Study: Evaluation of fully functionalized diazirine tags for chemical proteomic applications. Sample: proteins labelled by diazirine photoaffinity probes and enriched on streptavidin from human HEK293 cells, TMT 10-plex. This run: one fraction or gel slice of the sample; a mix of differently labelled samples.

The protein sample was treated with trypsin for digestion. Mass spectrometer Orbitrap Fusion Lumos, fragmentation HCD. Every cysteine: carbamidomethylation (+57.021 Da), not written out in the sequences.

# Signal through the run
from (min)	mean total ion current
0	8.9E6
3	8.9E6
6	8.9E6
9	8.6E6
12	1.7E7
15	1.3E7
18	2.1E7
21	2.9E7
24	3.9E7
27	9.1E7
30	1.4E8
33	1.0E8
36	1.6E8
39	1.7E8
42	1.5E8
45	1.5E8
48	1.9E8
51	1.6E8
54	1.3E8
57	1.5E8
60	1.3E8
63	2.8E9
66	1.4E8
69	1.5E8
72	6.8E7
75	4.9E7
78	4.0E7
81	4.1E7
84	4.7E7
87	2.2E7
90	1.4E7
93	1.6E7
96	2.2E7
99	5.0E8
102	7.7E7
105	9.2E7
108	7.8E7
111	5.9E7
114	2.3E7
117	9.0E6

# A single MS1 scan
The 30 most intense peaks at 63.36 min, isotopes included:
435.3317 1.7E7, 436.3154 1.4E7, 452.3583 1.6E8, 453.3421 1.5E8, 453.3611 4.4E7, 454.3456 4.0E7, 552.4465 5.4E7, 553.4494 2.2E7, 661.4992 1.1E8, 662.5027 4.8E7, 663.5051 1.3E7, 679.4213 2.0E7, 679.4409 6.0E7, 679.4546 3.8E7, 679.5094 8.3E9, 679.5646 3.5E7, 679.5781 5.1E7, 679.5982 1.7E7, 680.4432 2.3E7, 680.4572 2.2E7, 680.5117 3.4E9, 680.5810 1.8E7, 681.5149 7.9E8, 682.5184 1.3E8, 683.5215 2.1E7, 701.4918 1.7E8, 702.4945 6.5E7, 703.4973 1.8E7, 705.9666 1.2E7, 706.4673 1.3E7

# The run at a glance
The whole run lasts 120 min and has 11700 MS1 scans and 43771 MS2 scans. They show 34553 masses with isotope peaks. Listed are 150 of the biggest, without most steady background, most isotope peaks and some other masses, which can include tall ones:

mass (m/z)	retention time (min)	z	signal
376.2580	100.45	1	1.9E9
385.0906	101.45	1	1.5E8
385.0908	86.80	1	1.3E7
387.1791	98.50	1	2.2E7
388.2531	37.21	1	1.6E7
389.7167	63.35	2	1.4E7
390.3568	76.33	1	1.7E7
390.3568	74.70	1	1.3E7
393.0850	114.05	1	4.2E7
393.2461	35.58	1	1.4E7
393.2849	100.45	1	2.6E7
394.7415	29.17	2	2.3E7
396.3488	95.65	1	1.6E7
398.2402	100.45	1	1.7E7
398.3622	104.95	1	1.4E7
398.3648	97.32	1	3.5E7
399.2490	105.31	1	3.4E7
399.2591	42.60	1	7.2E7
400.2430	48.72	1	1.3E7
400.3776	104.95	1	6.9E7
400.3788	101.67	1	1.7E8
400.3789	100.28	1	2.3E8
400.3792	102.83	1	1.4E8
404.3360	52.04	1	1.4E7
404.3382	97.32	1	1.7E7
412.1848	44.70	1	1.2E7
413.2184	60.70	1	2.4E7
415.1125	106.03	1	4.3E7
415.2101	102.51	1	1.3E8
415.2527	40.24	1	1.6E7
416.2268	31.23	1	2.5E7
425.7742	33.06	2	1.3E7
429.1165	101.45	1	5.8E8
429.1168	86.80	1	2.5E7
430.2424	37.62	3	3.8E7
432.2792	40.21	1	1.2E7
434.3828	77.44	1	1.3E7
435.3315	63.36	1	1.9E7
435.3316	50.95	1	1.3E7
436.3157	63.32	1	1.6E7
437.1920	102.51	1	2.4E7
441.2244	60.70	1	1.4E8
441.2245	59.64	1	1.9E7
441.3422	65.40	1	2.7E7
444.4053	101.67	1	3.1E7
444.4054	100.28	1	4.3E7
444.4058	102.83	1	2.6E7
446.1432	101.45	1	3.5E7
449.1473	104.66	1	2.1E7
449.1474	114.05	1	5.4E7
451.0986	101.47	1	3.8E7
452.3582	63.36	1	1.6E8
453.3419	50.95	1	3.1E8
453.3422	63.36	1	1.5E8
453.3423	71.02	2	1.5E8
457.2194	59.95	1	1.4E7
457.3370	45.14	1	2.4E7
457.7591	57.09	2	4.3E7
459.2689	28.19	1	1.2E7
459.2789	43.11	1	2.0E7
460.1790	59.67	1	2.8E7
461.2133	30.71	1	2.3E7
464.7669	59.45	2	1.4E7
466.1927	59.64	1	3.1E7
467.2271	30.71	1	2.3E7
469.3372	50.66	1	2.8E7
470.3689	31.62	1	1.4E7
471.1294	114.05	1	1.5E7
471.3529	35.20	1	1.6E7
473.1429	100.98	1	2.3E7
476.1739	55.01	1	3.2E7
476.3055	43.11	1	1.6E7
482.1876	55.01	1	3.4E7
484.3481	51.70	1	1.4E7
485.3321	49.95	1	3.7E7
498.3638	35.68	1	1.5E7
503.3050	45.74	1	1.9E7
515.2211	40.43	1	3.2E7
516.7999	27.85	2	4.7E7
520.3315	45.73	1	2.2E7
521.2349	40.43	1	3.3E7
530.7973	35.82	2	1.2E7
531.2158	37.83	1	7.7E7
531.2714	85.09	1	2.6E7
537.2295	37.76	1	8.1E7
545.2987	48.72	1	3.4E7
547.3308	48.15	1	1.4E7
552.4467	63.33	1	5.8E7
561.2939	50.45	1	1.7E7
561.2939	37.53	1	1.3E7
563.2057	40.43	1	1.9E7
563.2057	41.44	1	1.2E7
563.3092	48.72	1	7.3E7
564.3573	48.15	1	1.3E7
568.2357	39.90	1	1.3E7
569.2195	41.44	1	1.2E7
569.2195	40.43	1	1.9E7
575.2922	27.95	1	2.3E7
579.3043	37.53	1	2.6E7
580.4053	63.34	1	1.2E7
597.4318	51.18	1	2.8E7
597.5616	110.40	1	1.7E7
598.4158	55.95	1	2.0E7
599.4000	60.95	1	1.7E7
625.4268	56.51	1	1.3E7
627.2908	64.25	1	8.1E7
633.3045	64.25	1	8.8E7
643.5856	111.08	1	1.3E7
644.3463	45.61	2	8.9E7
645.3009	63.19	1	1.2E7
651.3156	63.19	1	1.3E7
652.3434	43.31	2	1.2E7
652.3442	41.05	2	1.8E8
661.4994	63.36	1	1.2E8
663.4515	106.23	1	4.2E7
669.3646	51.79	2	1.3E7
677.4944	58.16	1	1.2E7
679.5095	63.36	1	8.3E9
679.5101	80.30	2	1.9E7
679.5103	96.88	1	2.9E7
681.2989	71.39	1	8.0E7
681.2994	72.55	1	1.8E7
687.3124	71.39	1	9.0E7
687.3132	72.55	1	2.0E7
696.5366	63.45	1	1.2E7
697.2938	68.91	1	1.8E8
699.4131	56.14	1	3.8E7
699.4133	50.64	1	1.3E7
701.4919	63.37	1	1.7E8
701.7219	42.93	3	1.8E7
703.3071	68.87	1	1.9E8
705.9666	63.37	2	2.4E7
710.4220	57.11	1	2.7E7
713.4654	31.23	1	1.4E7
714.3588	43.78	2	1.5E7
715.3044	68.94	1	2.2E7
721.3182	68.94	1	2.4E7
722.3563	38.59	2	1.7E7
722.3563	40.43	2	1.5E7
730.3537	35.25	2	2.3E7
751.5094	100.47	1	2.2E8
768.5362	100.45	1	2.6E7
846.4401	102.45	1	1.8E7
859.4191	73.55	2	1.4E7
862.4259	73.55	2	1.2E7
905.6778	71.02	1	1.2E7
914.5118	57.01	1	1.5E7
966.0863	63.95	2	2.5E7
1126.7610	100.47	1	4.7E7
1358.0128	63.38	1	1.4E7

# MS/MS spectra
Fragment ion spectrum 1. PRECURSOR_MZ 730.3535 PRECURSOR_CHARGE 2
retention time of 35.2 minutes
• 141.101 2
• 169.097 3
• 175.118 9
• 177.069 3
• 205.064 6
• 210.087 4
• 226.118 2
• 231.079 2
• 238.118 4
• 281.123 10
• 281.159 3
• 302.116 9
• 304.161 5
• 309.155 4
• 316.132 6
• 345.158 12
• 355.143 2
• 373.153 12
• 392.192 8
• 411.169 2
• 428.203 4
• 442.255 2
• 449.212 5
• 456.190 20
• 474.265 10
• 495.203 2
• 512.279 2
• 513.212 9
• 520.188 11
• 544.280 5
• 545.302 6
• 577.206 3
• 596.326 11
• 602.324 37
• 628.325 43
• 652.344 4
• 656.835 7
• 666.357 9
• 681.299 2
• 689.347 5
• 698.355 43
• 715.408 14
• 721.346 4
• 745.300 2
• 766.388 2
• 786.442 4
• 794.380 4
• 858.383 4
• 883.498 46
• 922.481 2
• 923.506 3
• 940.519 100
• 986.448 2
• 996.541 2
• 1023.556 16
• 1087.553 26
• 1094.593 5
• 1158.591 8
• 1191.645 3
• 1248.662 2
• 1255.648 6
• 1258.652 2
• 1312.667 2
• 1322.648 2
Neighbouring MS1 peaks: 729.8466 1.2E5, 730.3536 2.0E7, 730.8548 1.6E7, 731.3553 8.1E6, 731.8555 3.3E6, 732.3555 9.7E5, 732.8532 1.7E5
Best match: M(+15.99)GPAM(+15.99)GPALGAGIER
Estimated probability: 99%
Could also be: none found
Fragment matches:
- 141.101: int. PA-CO
- 169.097: int. PA
- 175.118: y1
- 177.069: a2
- 205.064: b2
- 226.118: int. GPA
- 238.118: b3-CH4SO
- 302.116: b3
- 304.161: y2
- 309.155: b4-CH4SO
- 316.132: int. PAM(+15.99)
- 345.158: a4
- 355.143: b4-H2O
- 373.153: b4
- 442.255: y9++
- 456.190: b5-CH4SO
- 474.265: y4
- 512.279: y11-CH4SO++
- 513.212: b6-CH4SO
- 520.188: b5
- 544.280: y11++
- 545.302: y5
- 577.206: b6
- 596.326: y13-CH4SO++
- 602.324: y6
- 628.325: y13++
- 656.835: y14++
- 681.299: b8-CH4SO
- 698.355: precursor-CH4SO++
- 715.408: y7
- 721.346: precursor-H2O++
- 745.300: b8
- 786.442: y8
- 794.380: b9-CH4SO
- 858.383: b9
- 883.498: y9
- 940.519: y10
- 986.448: b11
- 1023.556: y11-CH4SO
- 1087.553: y11
- 1094.593: y12-CH4SO
- 1158.591: y12
- 1191.645: y13-CH4SO
- 1248.662: y14-CH4SO
- 1255.648: y13
- 1312.667: y14

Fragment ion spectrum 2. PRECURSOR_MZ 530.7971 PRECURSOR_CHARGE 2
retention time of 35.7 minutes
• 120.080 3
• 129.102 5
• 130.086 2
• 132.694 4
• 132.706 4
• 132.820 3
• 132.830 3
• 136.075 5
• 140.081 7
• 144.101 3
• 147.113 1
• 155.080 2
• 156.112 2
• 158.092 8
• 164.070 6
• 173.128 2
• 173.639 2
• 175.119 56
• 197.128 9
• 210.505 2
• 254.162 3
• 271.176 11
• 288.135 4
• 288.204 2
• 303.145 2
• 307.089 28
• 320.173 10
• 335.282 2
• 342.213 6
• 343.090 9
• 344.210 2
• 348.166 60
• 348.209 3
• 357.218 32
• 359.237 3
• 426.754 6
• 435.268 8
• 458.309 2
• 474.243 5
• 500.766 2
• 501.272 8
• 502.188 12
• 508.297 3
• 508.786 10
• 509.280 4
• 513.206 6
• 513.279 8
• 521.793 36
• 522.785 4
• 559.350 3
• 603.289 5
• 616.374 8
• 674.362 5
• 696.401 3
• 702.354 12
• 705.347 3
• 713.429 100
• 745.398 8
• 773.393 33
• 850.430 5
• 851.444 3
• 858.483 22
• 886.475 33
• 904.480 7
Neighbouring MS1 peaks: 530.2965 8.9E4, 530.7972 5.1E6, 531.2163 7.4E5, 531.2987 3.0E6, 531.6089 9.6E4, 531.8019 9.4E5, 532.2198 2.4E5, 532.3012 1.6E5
Best match: (+27.99)-YRPGTVALR
Estimated probability: 85%
Could also be: none found
Fragment matches:
- 136.075: Y immonium
- 155.080: int. PG
- 158.092: y1-NH3
- 164.070: a1
- 175.119: y1
- 254.162: int. RP
- 271.176: y2-NH3
- 288.204: y2
- 320.173: a2
- 342.213: y3-NH3
- 348.166: b2
- 348.209: y7-H2O++
- 357.218: y7++
- 359.237: y3
- 426.754: y8-NH3++
- 435.268: y8++
- 458.309: y4
- 521.793: precursor-H2O++
- 559.350: y5
- 603.289: b5
- 616.374: y6
- 674.362: a6
- 696.401: y7-NH3
- 702.354: b6
- 713.429: y7
- 745.398: a7
- 773.393: b7
- 858.483: a8
- 886.475: b8

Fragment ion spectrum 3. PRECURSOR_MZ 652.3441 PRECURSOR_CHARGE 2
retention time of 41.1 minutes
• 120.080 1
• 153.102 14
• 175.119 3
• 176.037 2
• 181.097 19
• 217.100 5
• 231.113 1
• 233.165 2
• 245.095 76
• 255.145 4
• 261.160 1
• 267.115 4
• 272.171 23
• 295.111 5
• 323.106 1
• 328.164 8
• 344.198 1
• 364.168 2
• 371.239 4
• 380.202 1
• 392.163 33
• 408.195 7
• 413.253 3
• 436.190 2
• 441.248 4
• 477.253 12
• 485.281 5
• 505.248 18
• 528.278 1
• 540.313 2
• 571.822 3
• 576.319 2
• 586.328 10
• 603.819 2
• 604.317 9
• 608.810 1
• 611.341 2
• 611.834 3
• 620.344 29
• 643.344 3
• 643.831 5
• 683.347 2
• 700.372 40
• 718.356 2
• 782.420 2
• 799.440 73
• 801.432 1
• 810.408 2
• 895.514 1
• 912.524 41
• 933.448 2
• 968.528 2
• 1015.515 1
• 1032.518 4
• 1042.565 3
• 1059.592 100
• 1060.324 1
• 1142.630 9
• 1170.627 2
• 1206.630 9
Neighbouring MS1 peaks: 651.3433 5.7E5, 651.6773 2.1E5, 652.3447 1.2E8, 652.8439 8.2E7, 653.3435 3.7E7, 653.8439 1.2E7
Best match: PM(+15.99)FIVNTNVPR
Estimated probability: 99%
Could also be: none found
Fragment matches:
- 120.080: F immonium
- 175.119: y1
- 181.097: b2-CH4SO
- 217.100: a2
- 233.165: int. FI-CO
- 245.095: b2
- 255.145: y2-NH3
- 261.160: int. FI
- 267.115: int. M(+15.99)F-CO
- 272.171: y2
- 295.111: int. M(+15.99)F
- 328.164: b3-CH4SO
- 364.168: a3
- 371.239: y3
- 392.163: b3
- 408.195: int. M(+15.99)FI
- 441.248: b4-CH4SO
- 477.253: a4
- 485.281: y4
- 505.248: b4
- 540.313: b5-CH4SO
- 571.822: y10-CH4SO++
- 576.319: a5
- 586.328: y5
- 603.819: y10++
- 604.317: b5
- 620.344: precursor-CH4SO++
- 643.344: precursor-H2O++
- 643.831: precursor-NH3++
- 683.347: y6-NH3
- 700.372: y6
- 718.356: b6
- 782.420: y7-NH3
- 799.440: y7
- 912.524: y8
- 933.448: b8
- 1032.518: b9
- 1042.565: y9-NH3
- 1059.592: y9
- 1142.630: y10-CH4SO
- 1206.630: y10

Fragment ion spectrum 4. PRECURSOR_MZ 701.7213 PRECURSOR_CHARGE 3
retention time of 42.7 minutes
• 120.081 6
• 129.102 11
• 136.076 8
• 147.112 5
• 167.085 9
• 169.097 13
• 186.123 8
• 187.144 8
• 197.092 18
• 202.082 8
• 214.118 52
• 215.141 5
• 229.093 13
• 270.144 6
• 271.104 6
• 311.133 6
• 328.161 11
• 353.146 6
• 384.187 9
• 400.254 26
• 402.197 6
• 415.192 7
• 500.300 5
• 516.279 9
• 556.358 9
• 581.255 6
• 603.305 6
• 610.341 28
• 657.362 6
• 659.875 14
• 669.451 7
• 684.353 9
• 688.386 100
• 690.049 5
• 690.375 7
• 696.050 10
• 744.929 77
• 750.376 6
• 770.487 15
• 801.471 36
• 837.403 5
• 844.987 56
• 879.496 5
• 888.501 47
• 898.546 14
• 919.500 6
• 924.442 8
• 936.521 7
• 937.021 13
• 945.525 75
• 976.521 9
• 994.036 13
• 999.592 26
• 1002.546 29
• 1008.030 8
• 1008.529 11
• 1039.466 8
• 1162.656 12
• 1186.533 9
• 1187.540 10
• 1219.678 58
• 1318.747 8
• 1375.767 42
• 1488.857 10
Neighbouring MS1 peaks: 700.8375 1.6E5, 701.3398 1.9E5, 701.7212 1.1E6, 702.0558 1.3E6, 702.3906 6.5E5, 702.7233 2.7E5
Best match: VNNSSLIGVGYTQTLRPGVK
Estimated probability: 99%
Could also be: none found
Fragment matches:
- 129.102: y1-H2O
- 136.076: Y immonium
- 147.112: y1
- 186.123: a2
- 197.092: b2-NH3
- 202.082: int. NS
- 214.118: b2
- 229.093: int. NN
- 311.133: b3-NH3
- 328.161: b3
- 400.254: y4
- 402.197: int. NSSL
- 415.192: b4
- 500.300: y9++
- 556.358: y5
- 610.341: y11++
- 659.875: y12++
- 688.386: y13++
- 696.050: precursor-NH3+++
- 744.929: y14++
- 770.487: y7
- 801.471: y15++
- 844.987: y16++
- 879.496: y17-H2O++
- 888.501: y17++
- 898.546: y8
- 936.521: y18-H2O++
- 937.021: y18-H2O++ isotope
- 945.525: y18++
- 994.036: y19-NH3++
- 999.592: y9
- 1002.546: y19++
- 1162.656: y10
- 1219.678: y11
- 1318.747: y12
- 1375.767: y13
- 1488.857: y14

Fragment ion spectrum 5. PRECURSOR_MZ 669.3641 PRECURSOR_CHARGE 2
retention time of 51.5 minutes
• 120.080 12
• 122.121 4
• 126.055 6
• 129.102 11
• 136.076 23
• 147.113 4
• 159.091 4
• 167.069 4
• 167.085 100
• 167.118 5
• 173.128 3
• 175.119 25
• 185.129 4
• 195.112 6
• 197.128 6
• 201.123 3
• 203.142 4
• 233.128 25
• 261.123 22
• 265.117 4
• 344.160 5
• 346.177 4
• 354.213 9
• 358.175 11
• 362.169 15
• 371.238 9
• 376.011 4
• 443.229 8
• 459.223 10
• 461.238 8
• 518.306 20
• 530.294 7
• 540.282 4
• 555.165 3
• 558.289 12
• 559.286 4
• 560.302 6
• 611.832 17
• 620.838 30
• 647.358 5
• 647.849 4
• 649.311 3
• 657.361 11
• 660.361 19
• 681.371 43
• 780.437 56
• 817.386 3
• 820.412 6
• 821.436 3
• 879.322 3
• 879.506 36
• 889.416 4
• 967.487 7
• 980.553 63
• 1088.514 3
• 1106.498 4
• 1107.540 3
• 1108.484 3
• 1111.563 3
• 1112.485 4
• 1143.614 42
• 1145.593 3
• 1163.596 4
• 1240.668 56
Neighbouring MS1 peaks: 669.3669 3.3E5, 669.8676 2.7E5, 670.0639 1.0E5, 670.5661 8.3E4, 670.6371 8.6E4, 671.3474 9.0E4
Best match: PPYTVVYFPVR
Estimated probability: 99%
Could also be: none found
Fragment matches:
- 120.080: F immonium
- 136.076: Y immonium
- 167.118: a2
- 173.128: int. TV-CO
- 175.119: y1
- 195.112: b2
- 197.128: int. PV
- 201.123: int. TV
- 233.128: int. PY-CO
- 261.123: int. PY
- 265.117: int. YT
- 344.160: int. PYT-H2O
- 354.213: y3-NH3
- 358.175: b3
- 362.169: int. PYT
- 371.238: y3
- 459.223: b4
- 461.238: int. PYTV
- 518.306: y4
- 530.294: a5
- 540.282: b5-H2O
- 558.289: b5
- 560.302: int. PYTVV
- 611.832: y10-H2O++
- 620.838: y10++
- 657.361: b6
- 660.361: precursor-H2O++
- 681.371: y5
- 780.437: y6
- 879.506: y7
- 967.487: b8
- 980.553: y8
- 1143.614: y9
- 1145.593: b10-H2O
- 1240.668: y10

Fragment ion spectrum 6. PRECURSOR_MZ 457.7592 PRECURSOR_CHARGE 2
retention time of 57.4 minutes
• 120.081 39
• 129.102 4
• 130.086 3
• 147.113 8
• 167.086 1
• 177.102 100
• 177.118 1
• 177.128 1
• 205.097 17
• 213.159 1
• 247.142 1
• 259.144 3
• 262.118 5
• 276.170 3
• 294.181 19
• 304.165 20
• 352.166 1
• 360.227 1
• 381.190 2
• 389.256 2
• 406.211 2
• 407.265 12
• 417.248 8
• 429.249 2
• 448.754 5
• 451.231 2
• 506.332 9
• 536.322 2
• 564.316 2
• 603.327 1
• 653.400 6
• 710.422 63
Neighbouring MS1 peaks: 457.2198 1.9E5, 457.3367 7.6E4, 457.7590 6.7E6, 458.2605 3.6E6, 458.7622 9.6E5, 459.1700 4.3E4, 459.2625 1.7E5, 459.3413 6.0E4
Best match: GFGFVLFK
Estimated probability: 99%
Could also be: none found
Fragment matches:
- 120.081: F immonium
- 129.102: y1-H2O
- 130.086: y1-NH3
- 147.113: y1
- 177.102: a2
- 205.097: b2
- 213.159: int. VL
- 247.142: int. FV
- 262.118: b3
- 276.170: y2-H2O
- 294.181: y2
- 304.165: int. GFV
- 352.166: int. FGF
- 360.227: int. FVL
- 389.256: y3-H2O
- 407.265: y3
- 417.248: int. GFVL
- 429.249: y7++
- 448.754: precursor-H2O++
- 451.231: int. FGFV
- 506.332: y4
- 603.327: b6-H2O
- 653.400: y5
- 710.422: y6

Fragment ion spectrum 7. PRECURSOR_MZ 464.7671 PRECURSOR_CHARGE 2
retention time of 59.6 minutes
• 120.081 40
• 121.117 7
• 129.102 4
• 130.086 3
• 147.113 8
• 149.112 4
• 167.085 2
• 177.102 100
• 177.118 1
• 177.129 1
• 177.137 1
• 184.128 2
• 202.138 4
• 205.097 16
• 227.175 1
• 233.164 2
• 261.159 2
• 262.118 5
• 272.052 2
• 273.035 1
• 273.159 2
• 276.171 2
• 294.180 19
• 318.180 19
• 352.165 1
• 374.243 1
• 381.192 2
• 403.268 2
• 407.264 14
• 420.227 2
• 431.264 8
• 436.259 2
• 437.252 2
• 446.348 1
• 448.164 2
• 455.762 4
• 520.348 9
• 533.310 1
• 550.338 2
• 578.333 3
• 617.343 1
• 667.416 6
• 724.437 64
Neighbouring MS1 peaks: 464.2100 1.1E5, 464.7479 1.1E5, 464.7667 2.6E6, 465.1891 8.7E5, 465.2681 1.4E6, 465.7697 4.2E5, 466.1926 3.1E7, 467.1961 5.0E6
Best match: GFGFILFK
Estimated probability: 99%
Could also be: none found
Fragment matches:
- 120.081: F immonium
- 129.102: y1-H2O
- 130.086: y1-NH3
- 147.113: y1
- 177.102: a2
- 205.097: b2
- 227.175: int. IL
- 233.164: int. FI-CO
- 261.159: int. FI
- 262.118: b3
- 276.171: y2-H2O
- 294.180: y2
- 318.180: int. GFI
- 352.165: int. FGF
- 374.243: int. FIL
- 407.264: y3
- 431.264: int. GFIL
- 436.259: y7++
- 455.762: precursor-H2O++
- 520.348: y4
- 617.343: b6-H2O
- 667.416: y5
- 724.437: y6

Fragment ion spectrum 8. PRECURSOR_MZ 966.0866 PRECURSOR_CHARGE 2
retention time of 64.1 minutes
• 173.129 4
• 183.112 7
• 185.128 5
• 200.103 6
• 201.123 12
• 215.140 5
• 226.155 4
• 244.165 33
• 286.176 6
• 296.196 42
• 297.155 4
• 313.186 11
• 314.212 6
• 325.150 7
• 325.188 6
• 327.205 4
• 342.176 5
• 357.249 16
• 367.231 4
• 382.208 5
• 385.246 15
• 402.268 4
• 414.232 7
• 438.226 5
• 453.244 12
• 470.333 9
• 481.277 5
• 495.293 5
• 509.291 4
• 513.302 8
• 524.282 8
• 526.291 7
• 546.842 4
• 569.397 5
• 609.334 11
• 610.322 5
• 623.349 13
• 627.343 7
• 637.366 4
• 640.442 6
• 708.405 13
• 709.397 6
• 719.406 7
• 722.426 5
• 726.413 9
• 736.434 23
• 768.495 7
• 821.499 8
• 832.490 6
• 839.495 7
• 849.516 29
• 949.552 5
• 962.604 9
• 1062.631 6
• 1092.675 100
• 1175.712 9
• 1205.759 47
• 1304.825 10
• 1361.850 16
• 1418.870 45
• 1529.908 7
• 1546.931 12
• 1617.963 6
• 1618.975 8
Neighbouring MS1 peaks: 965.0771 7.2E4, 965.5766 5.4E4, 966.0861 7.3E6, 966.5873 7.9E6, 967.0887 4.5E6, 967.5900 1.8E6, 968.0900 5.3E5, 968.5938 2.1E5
Best match: VTIAQGGVLPNIQAVLLPK
Estimated probability: 99%
Could also be: none found
Fragment matches:
- 173.129: a2
- 183.112: b2-H2O
- 185.128: int. IA
- 200.103: int. AQ
- 201.123: b2
- 215.140: int. TI
- 226.155: y2-H2O
- 244.165: y2
- 286.176: int. TIA
- 296.196: b3-H2O
- 313.186: int. IAQ
- 325.188: int. LPN
- 327.205: int. GGVL
- 342.176: int. QGGV
- 357.249: y3
- 367.231: b4-H2O
- 385.246: b4
- 414.232: int. TIAQ
- 453.244: int. PNIQ
- 470.333: y4
- 495.293: b5-H2O
- 513.302: b5
- 524.282: int. PNIQA
- 546.842: y10++
- 569.397: y5
- 609.334: b7-H2O
- 610.322: b7-NH3
- 623.349: int. PNIQAV
- 627.343: b7
- 640.442: y6
- 708.405: b8-H2O
- 726.413: b8
- 768.495: y7
- 839.495: b9
- 1092.675: y10
- 1205.759: y11
- 1304.825: y12
- 1361.850: y13
- 1418.870: y14
- 1529.908: y15-NH3
- 1546.931: y15
- 1617.963: y16
- 1618.975: y16 isotope

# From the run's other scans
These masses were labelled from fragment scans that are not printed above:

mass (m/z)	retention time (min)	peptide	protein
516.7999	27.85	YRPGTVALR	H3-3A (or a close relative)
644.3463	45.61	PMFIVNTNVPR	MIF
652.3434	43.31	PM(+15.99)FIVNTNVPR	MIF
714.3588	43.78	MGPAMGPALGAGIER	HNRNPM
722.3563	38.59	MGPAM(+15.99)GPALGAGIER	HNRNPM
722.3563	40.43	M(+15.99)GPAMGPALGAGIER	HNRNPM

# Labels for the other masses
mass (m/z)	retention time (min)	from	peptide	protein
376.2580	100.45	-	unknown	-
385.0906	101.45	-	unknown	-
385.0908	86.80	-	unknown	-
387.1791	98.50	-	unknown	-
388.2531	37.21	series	likely a PEG-type polymer or detergent, one of a series 44.026 Da apart in neutral mass	-
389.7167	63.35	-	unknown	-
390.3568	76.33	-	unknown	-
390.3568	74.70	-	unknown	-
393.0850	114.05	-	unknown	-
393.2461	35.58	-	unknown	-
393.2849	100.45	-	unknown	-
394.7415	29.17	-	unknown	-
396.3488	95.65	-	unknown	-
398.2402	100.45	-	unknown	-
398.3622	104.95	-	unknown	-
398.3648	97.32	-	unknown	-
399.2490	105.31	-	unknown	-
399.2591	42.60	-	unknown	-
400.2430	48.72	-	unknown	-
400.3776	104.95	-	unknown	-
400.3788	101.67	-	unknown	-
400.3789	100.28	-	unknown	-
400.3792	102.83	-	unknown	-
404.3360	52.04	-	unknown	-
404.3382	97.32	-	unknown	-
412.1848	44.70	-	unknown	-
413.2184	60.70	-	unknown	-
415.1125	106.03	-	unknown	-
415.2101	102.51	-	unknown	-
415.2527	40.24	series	likely a PEG-type polymer or detergent, one of a series 44.026 Da apart in neutral mass	-
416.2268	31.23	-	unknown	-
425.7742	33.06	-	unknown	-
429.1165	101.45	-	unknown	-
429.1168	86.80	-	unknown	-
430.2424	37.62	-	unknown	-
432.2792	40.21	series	likely a PEG-type polymer or detergent, one of a series 44.026 Da apart in neutral mass	-
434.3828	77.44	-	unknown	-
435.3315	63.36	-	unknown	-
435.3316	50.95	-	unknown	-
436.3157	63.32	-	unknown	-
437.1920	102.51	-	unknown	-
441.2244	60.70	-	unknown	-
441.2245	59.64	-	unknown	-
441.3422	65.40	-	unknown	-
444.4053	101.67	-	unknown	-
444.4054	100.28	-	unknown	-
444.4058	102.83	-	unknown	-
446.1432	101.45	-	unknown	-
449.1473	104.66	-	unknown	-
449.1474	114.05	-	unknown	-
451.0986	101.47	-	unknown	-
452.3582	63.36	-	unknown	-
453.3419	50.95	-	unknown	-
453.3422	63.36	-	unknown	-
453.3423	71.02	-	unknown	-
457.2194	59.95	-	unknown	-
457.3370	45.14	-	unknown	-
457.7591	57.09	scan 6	GFGFVLFK	HNRNPD (or a close relative)
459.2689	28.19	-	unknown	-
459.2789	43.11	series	likely a PEG-type polymer or detergent, one of a series 44.026 Da apart in neutral mass	-
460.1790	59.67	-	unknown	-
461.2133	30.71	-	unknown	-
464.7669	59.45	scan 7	GFGFILFK	HNRNPAB
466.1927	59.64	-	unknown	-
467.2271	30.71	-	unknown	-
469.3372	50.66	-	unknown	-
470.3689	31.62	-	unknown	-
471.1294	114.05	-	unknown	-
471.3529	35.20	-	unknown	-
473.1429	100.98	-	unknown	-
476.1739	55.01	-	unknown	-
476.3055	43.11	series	likely a PEG-type polymer or detergent, one of a series 44.026 Da apart in neutral mass	-
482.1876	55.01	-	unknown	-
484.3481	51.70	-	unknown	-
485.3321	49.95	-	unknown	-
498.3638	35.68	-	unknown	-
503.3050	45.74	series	likely a PEG-type polymer or detergent, one of a series 44.026 Da apart in neutral mass	-
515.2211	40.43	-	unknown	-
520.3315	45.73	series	likely a PEG-type polymer or detergent, one of a series 44.026 Da apart in neutral mass	-
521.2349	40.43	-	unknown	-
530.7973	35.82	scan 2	(+27.99)-YRPGTVALR	H3-3A (or a close relative)
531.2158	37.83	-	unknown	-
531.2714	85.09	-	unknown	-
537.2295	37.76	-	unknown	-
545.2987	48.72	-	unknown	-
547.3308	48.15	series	likely a PEG-type polymer or detergent, one of a series 44.026 Da apart in neutral mass	-
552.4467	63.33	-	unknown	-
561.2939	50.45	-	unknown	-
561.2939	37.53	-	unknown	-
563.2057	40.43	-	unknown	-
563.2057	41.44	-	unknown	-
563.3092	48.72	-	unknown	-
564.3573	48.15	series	likely a PEG-type polymer or detergent, one of a series 44.026 Da apart in neutral mass	-
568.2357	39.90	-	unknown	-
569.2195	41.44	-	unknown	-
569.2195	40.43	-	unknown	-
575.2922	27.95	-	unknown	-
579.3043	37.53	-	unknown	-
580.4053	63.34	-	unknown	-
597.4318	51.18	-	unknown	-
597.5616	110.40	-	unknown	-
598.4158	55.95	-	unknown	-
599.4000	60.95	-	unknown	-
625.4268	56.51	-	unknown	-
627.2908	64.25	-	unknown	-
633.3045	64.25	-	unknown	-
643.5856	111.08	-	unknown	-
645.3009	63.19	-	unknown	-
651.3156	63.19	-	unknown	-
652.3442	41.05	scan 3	PM(+15.99)FIVNTNVPR	MIF
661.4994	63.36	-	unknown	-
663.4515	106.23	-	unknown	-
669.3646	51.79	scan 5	PPYTVVYFPVR	GSTP1
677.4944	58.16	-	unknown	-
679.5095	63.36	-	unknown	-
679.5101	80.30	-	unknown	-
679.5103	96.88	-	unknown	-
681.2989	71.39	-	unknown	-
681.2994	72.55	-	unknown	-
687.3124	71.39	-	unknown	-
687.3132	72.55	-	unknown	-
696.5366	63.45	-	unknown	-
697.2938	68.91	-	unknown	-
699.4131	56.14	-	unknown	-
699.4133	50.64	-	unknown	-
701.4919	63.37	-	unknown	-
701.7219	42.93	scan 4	VNNSSLIGVGYTQTLRPGVK	VDAC2
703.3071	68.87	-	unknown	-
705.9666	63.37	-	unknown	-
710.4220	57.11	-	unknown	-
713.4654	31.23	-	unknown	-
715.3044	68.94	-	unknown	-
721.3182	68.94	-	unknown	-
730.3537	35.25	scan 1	M(+15.99)GPAM(+15.99)GPALGAGIER	HNRNPM
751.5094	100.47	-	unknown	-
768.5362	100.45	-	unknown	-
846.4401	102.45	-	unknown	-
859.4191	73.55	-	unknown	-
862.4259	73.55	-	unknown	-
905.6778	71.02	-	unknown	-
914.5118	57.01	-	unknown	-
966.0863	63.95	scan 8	VTIAQGGVLPNIQAVLLPK	H2AC18 (or a close relative)
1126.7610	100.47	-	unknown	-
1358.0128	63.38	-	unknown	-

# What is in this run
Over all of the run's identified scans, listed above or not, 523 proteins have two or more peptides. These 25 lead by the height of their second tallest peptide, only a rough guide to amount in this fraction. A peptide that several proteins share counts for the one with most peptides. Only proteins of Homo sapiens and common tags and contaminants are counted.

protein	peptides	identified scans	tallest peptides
Histone H2A type 2-A (H2AC18, Q6FI13) (or a close relative)	13	93	2.2E8 2.5E7 6.5E6
ADP/ATP translocase 2 (SLC25A5, P05141)	40	114	8.2E7 9.0E6 4.3E6
60 kDa heat shock protein, mitochondrial (HSPD1, P10809)	14	19	9.7E6 7.5E6 9.0E5
Actin, cytoplasmic 2 (ACTG1, P63261) (or a close relative)	26	76	6.9E6 6.2E6 4.4E6
Histone H3.3 (H3-3A, P84243) (or a close relative)	15	46	4.7E7 5.8E6 3.8E6
Tubulin beta chain (TUBB, P07437)	21	64	8.3E6 4.9E6 2.6E6
Small ribosomal subunit protein eS7 (RPS7, P62081)	3	11	7.0E6 4.2E6 4.3E5
Non-selective voltage-gated ion channel VDAC2 (VDAC2, P45880)	20	34	1.8E7 3.4E6 1.5E6
Trypsin (P00761, Sus scrofa), a common contaminant	5	13	8.8E6 3.1E6 5.8E5
Histone H4 (H4C1, P62805)	19	61	8.3E6 2.9E6 2.7E6
Histone H1.4 (H1-4, P10412) (or a close relative)	12	18	6.2E6 2.8E6 8.3E5
Heterogeneous nuclear ribonucleoprotein A/B (HNRNPAB, Q99729)	10	24	1.4E7 2.6E6 9.4E5
Glutathione S-transferase P (GSTP1, P09211)	7	13	1.3E7 2.4E6 3.8E5
Transmembrane protein 33 (TMEM33, P57088)	7	11	3.8E6 2.4E6 1.7E6
Streptavidin (P22629, Streptomyces avidinii), a common contaminant	15	78	2.4E6 2.0E6 1.7E6
Delta(14)-sterol reductase LBR (LBR, Q14739)	9	18	7.5E6 1.9E6 1.5E6
Histone H2B type 1-D (H2BC5, P58876) (or a close relative)	12	24	4.0E6 1.8E6 1.2E6
Heterogeneous nuclear ribonucleoprotein M (HNRNPM, P52272)	13	51	2.3E7 1.6E6 1.3E6
Heterogeneous nuclear ribonucleoprotein D0 (HNRNPD, Q14103)	12	44	4.3E7 1.6E6 9.0E5
Phosphatidylinositol-3-phosphatase SAC1 (SACM1L, Q9NTJ5)	8	12	2.2E6 1.6E6 1.2E6
Macrophage migration inhibitory factor (MIF, P14174)	6	169	1.8E8 1.5E6 7.5E5
Heat shock protein HSP 90-beta (HSP90AB1, P08238)	15	24	1.7E6 1.5E6 5.9E5
Thioredoxin domain-containing protein 5 (TXNDC5, Q8NBS9)	4	7	4.8E6 1.4E6 1.1E6
Non-selective voltage-gated ion channel VDAC1 (VDAC1, P21796)	17	27	1.8E7 1.3E6 1.1E6
Heat shock 70 kDa protein 1A (HSPA1A, P0DMV8)	10	13	1.3E6 1.3E6 4.0E5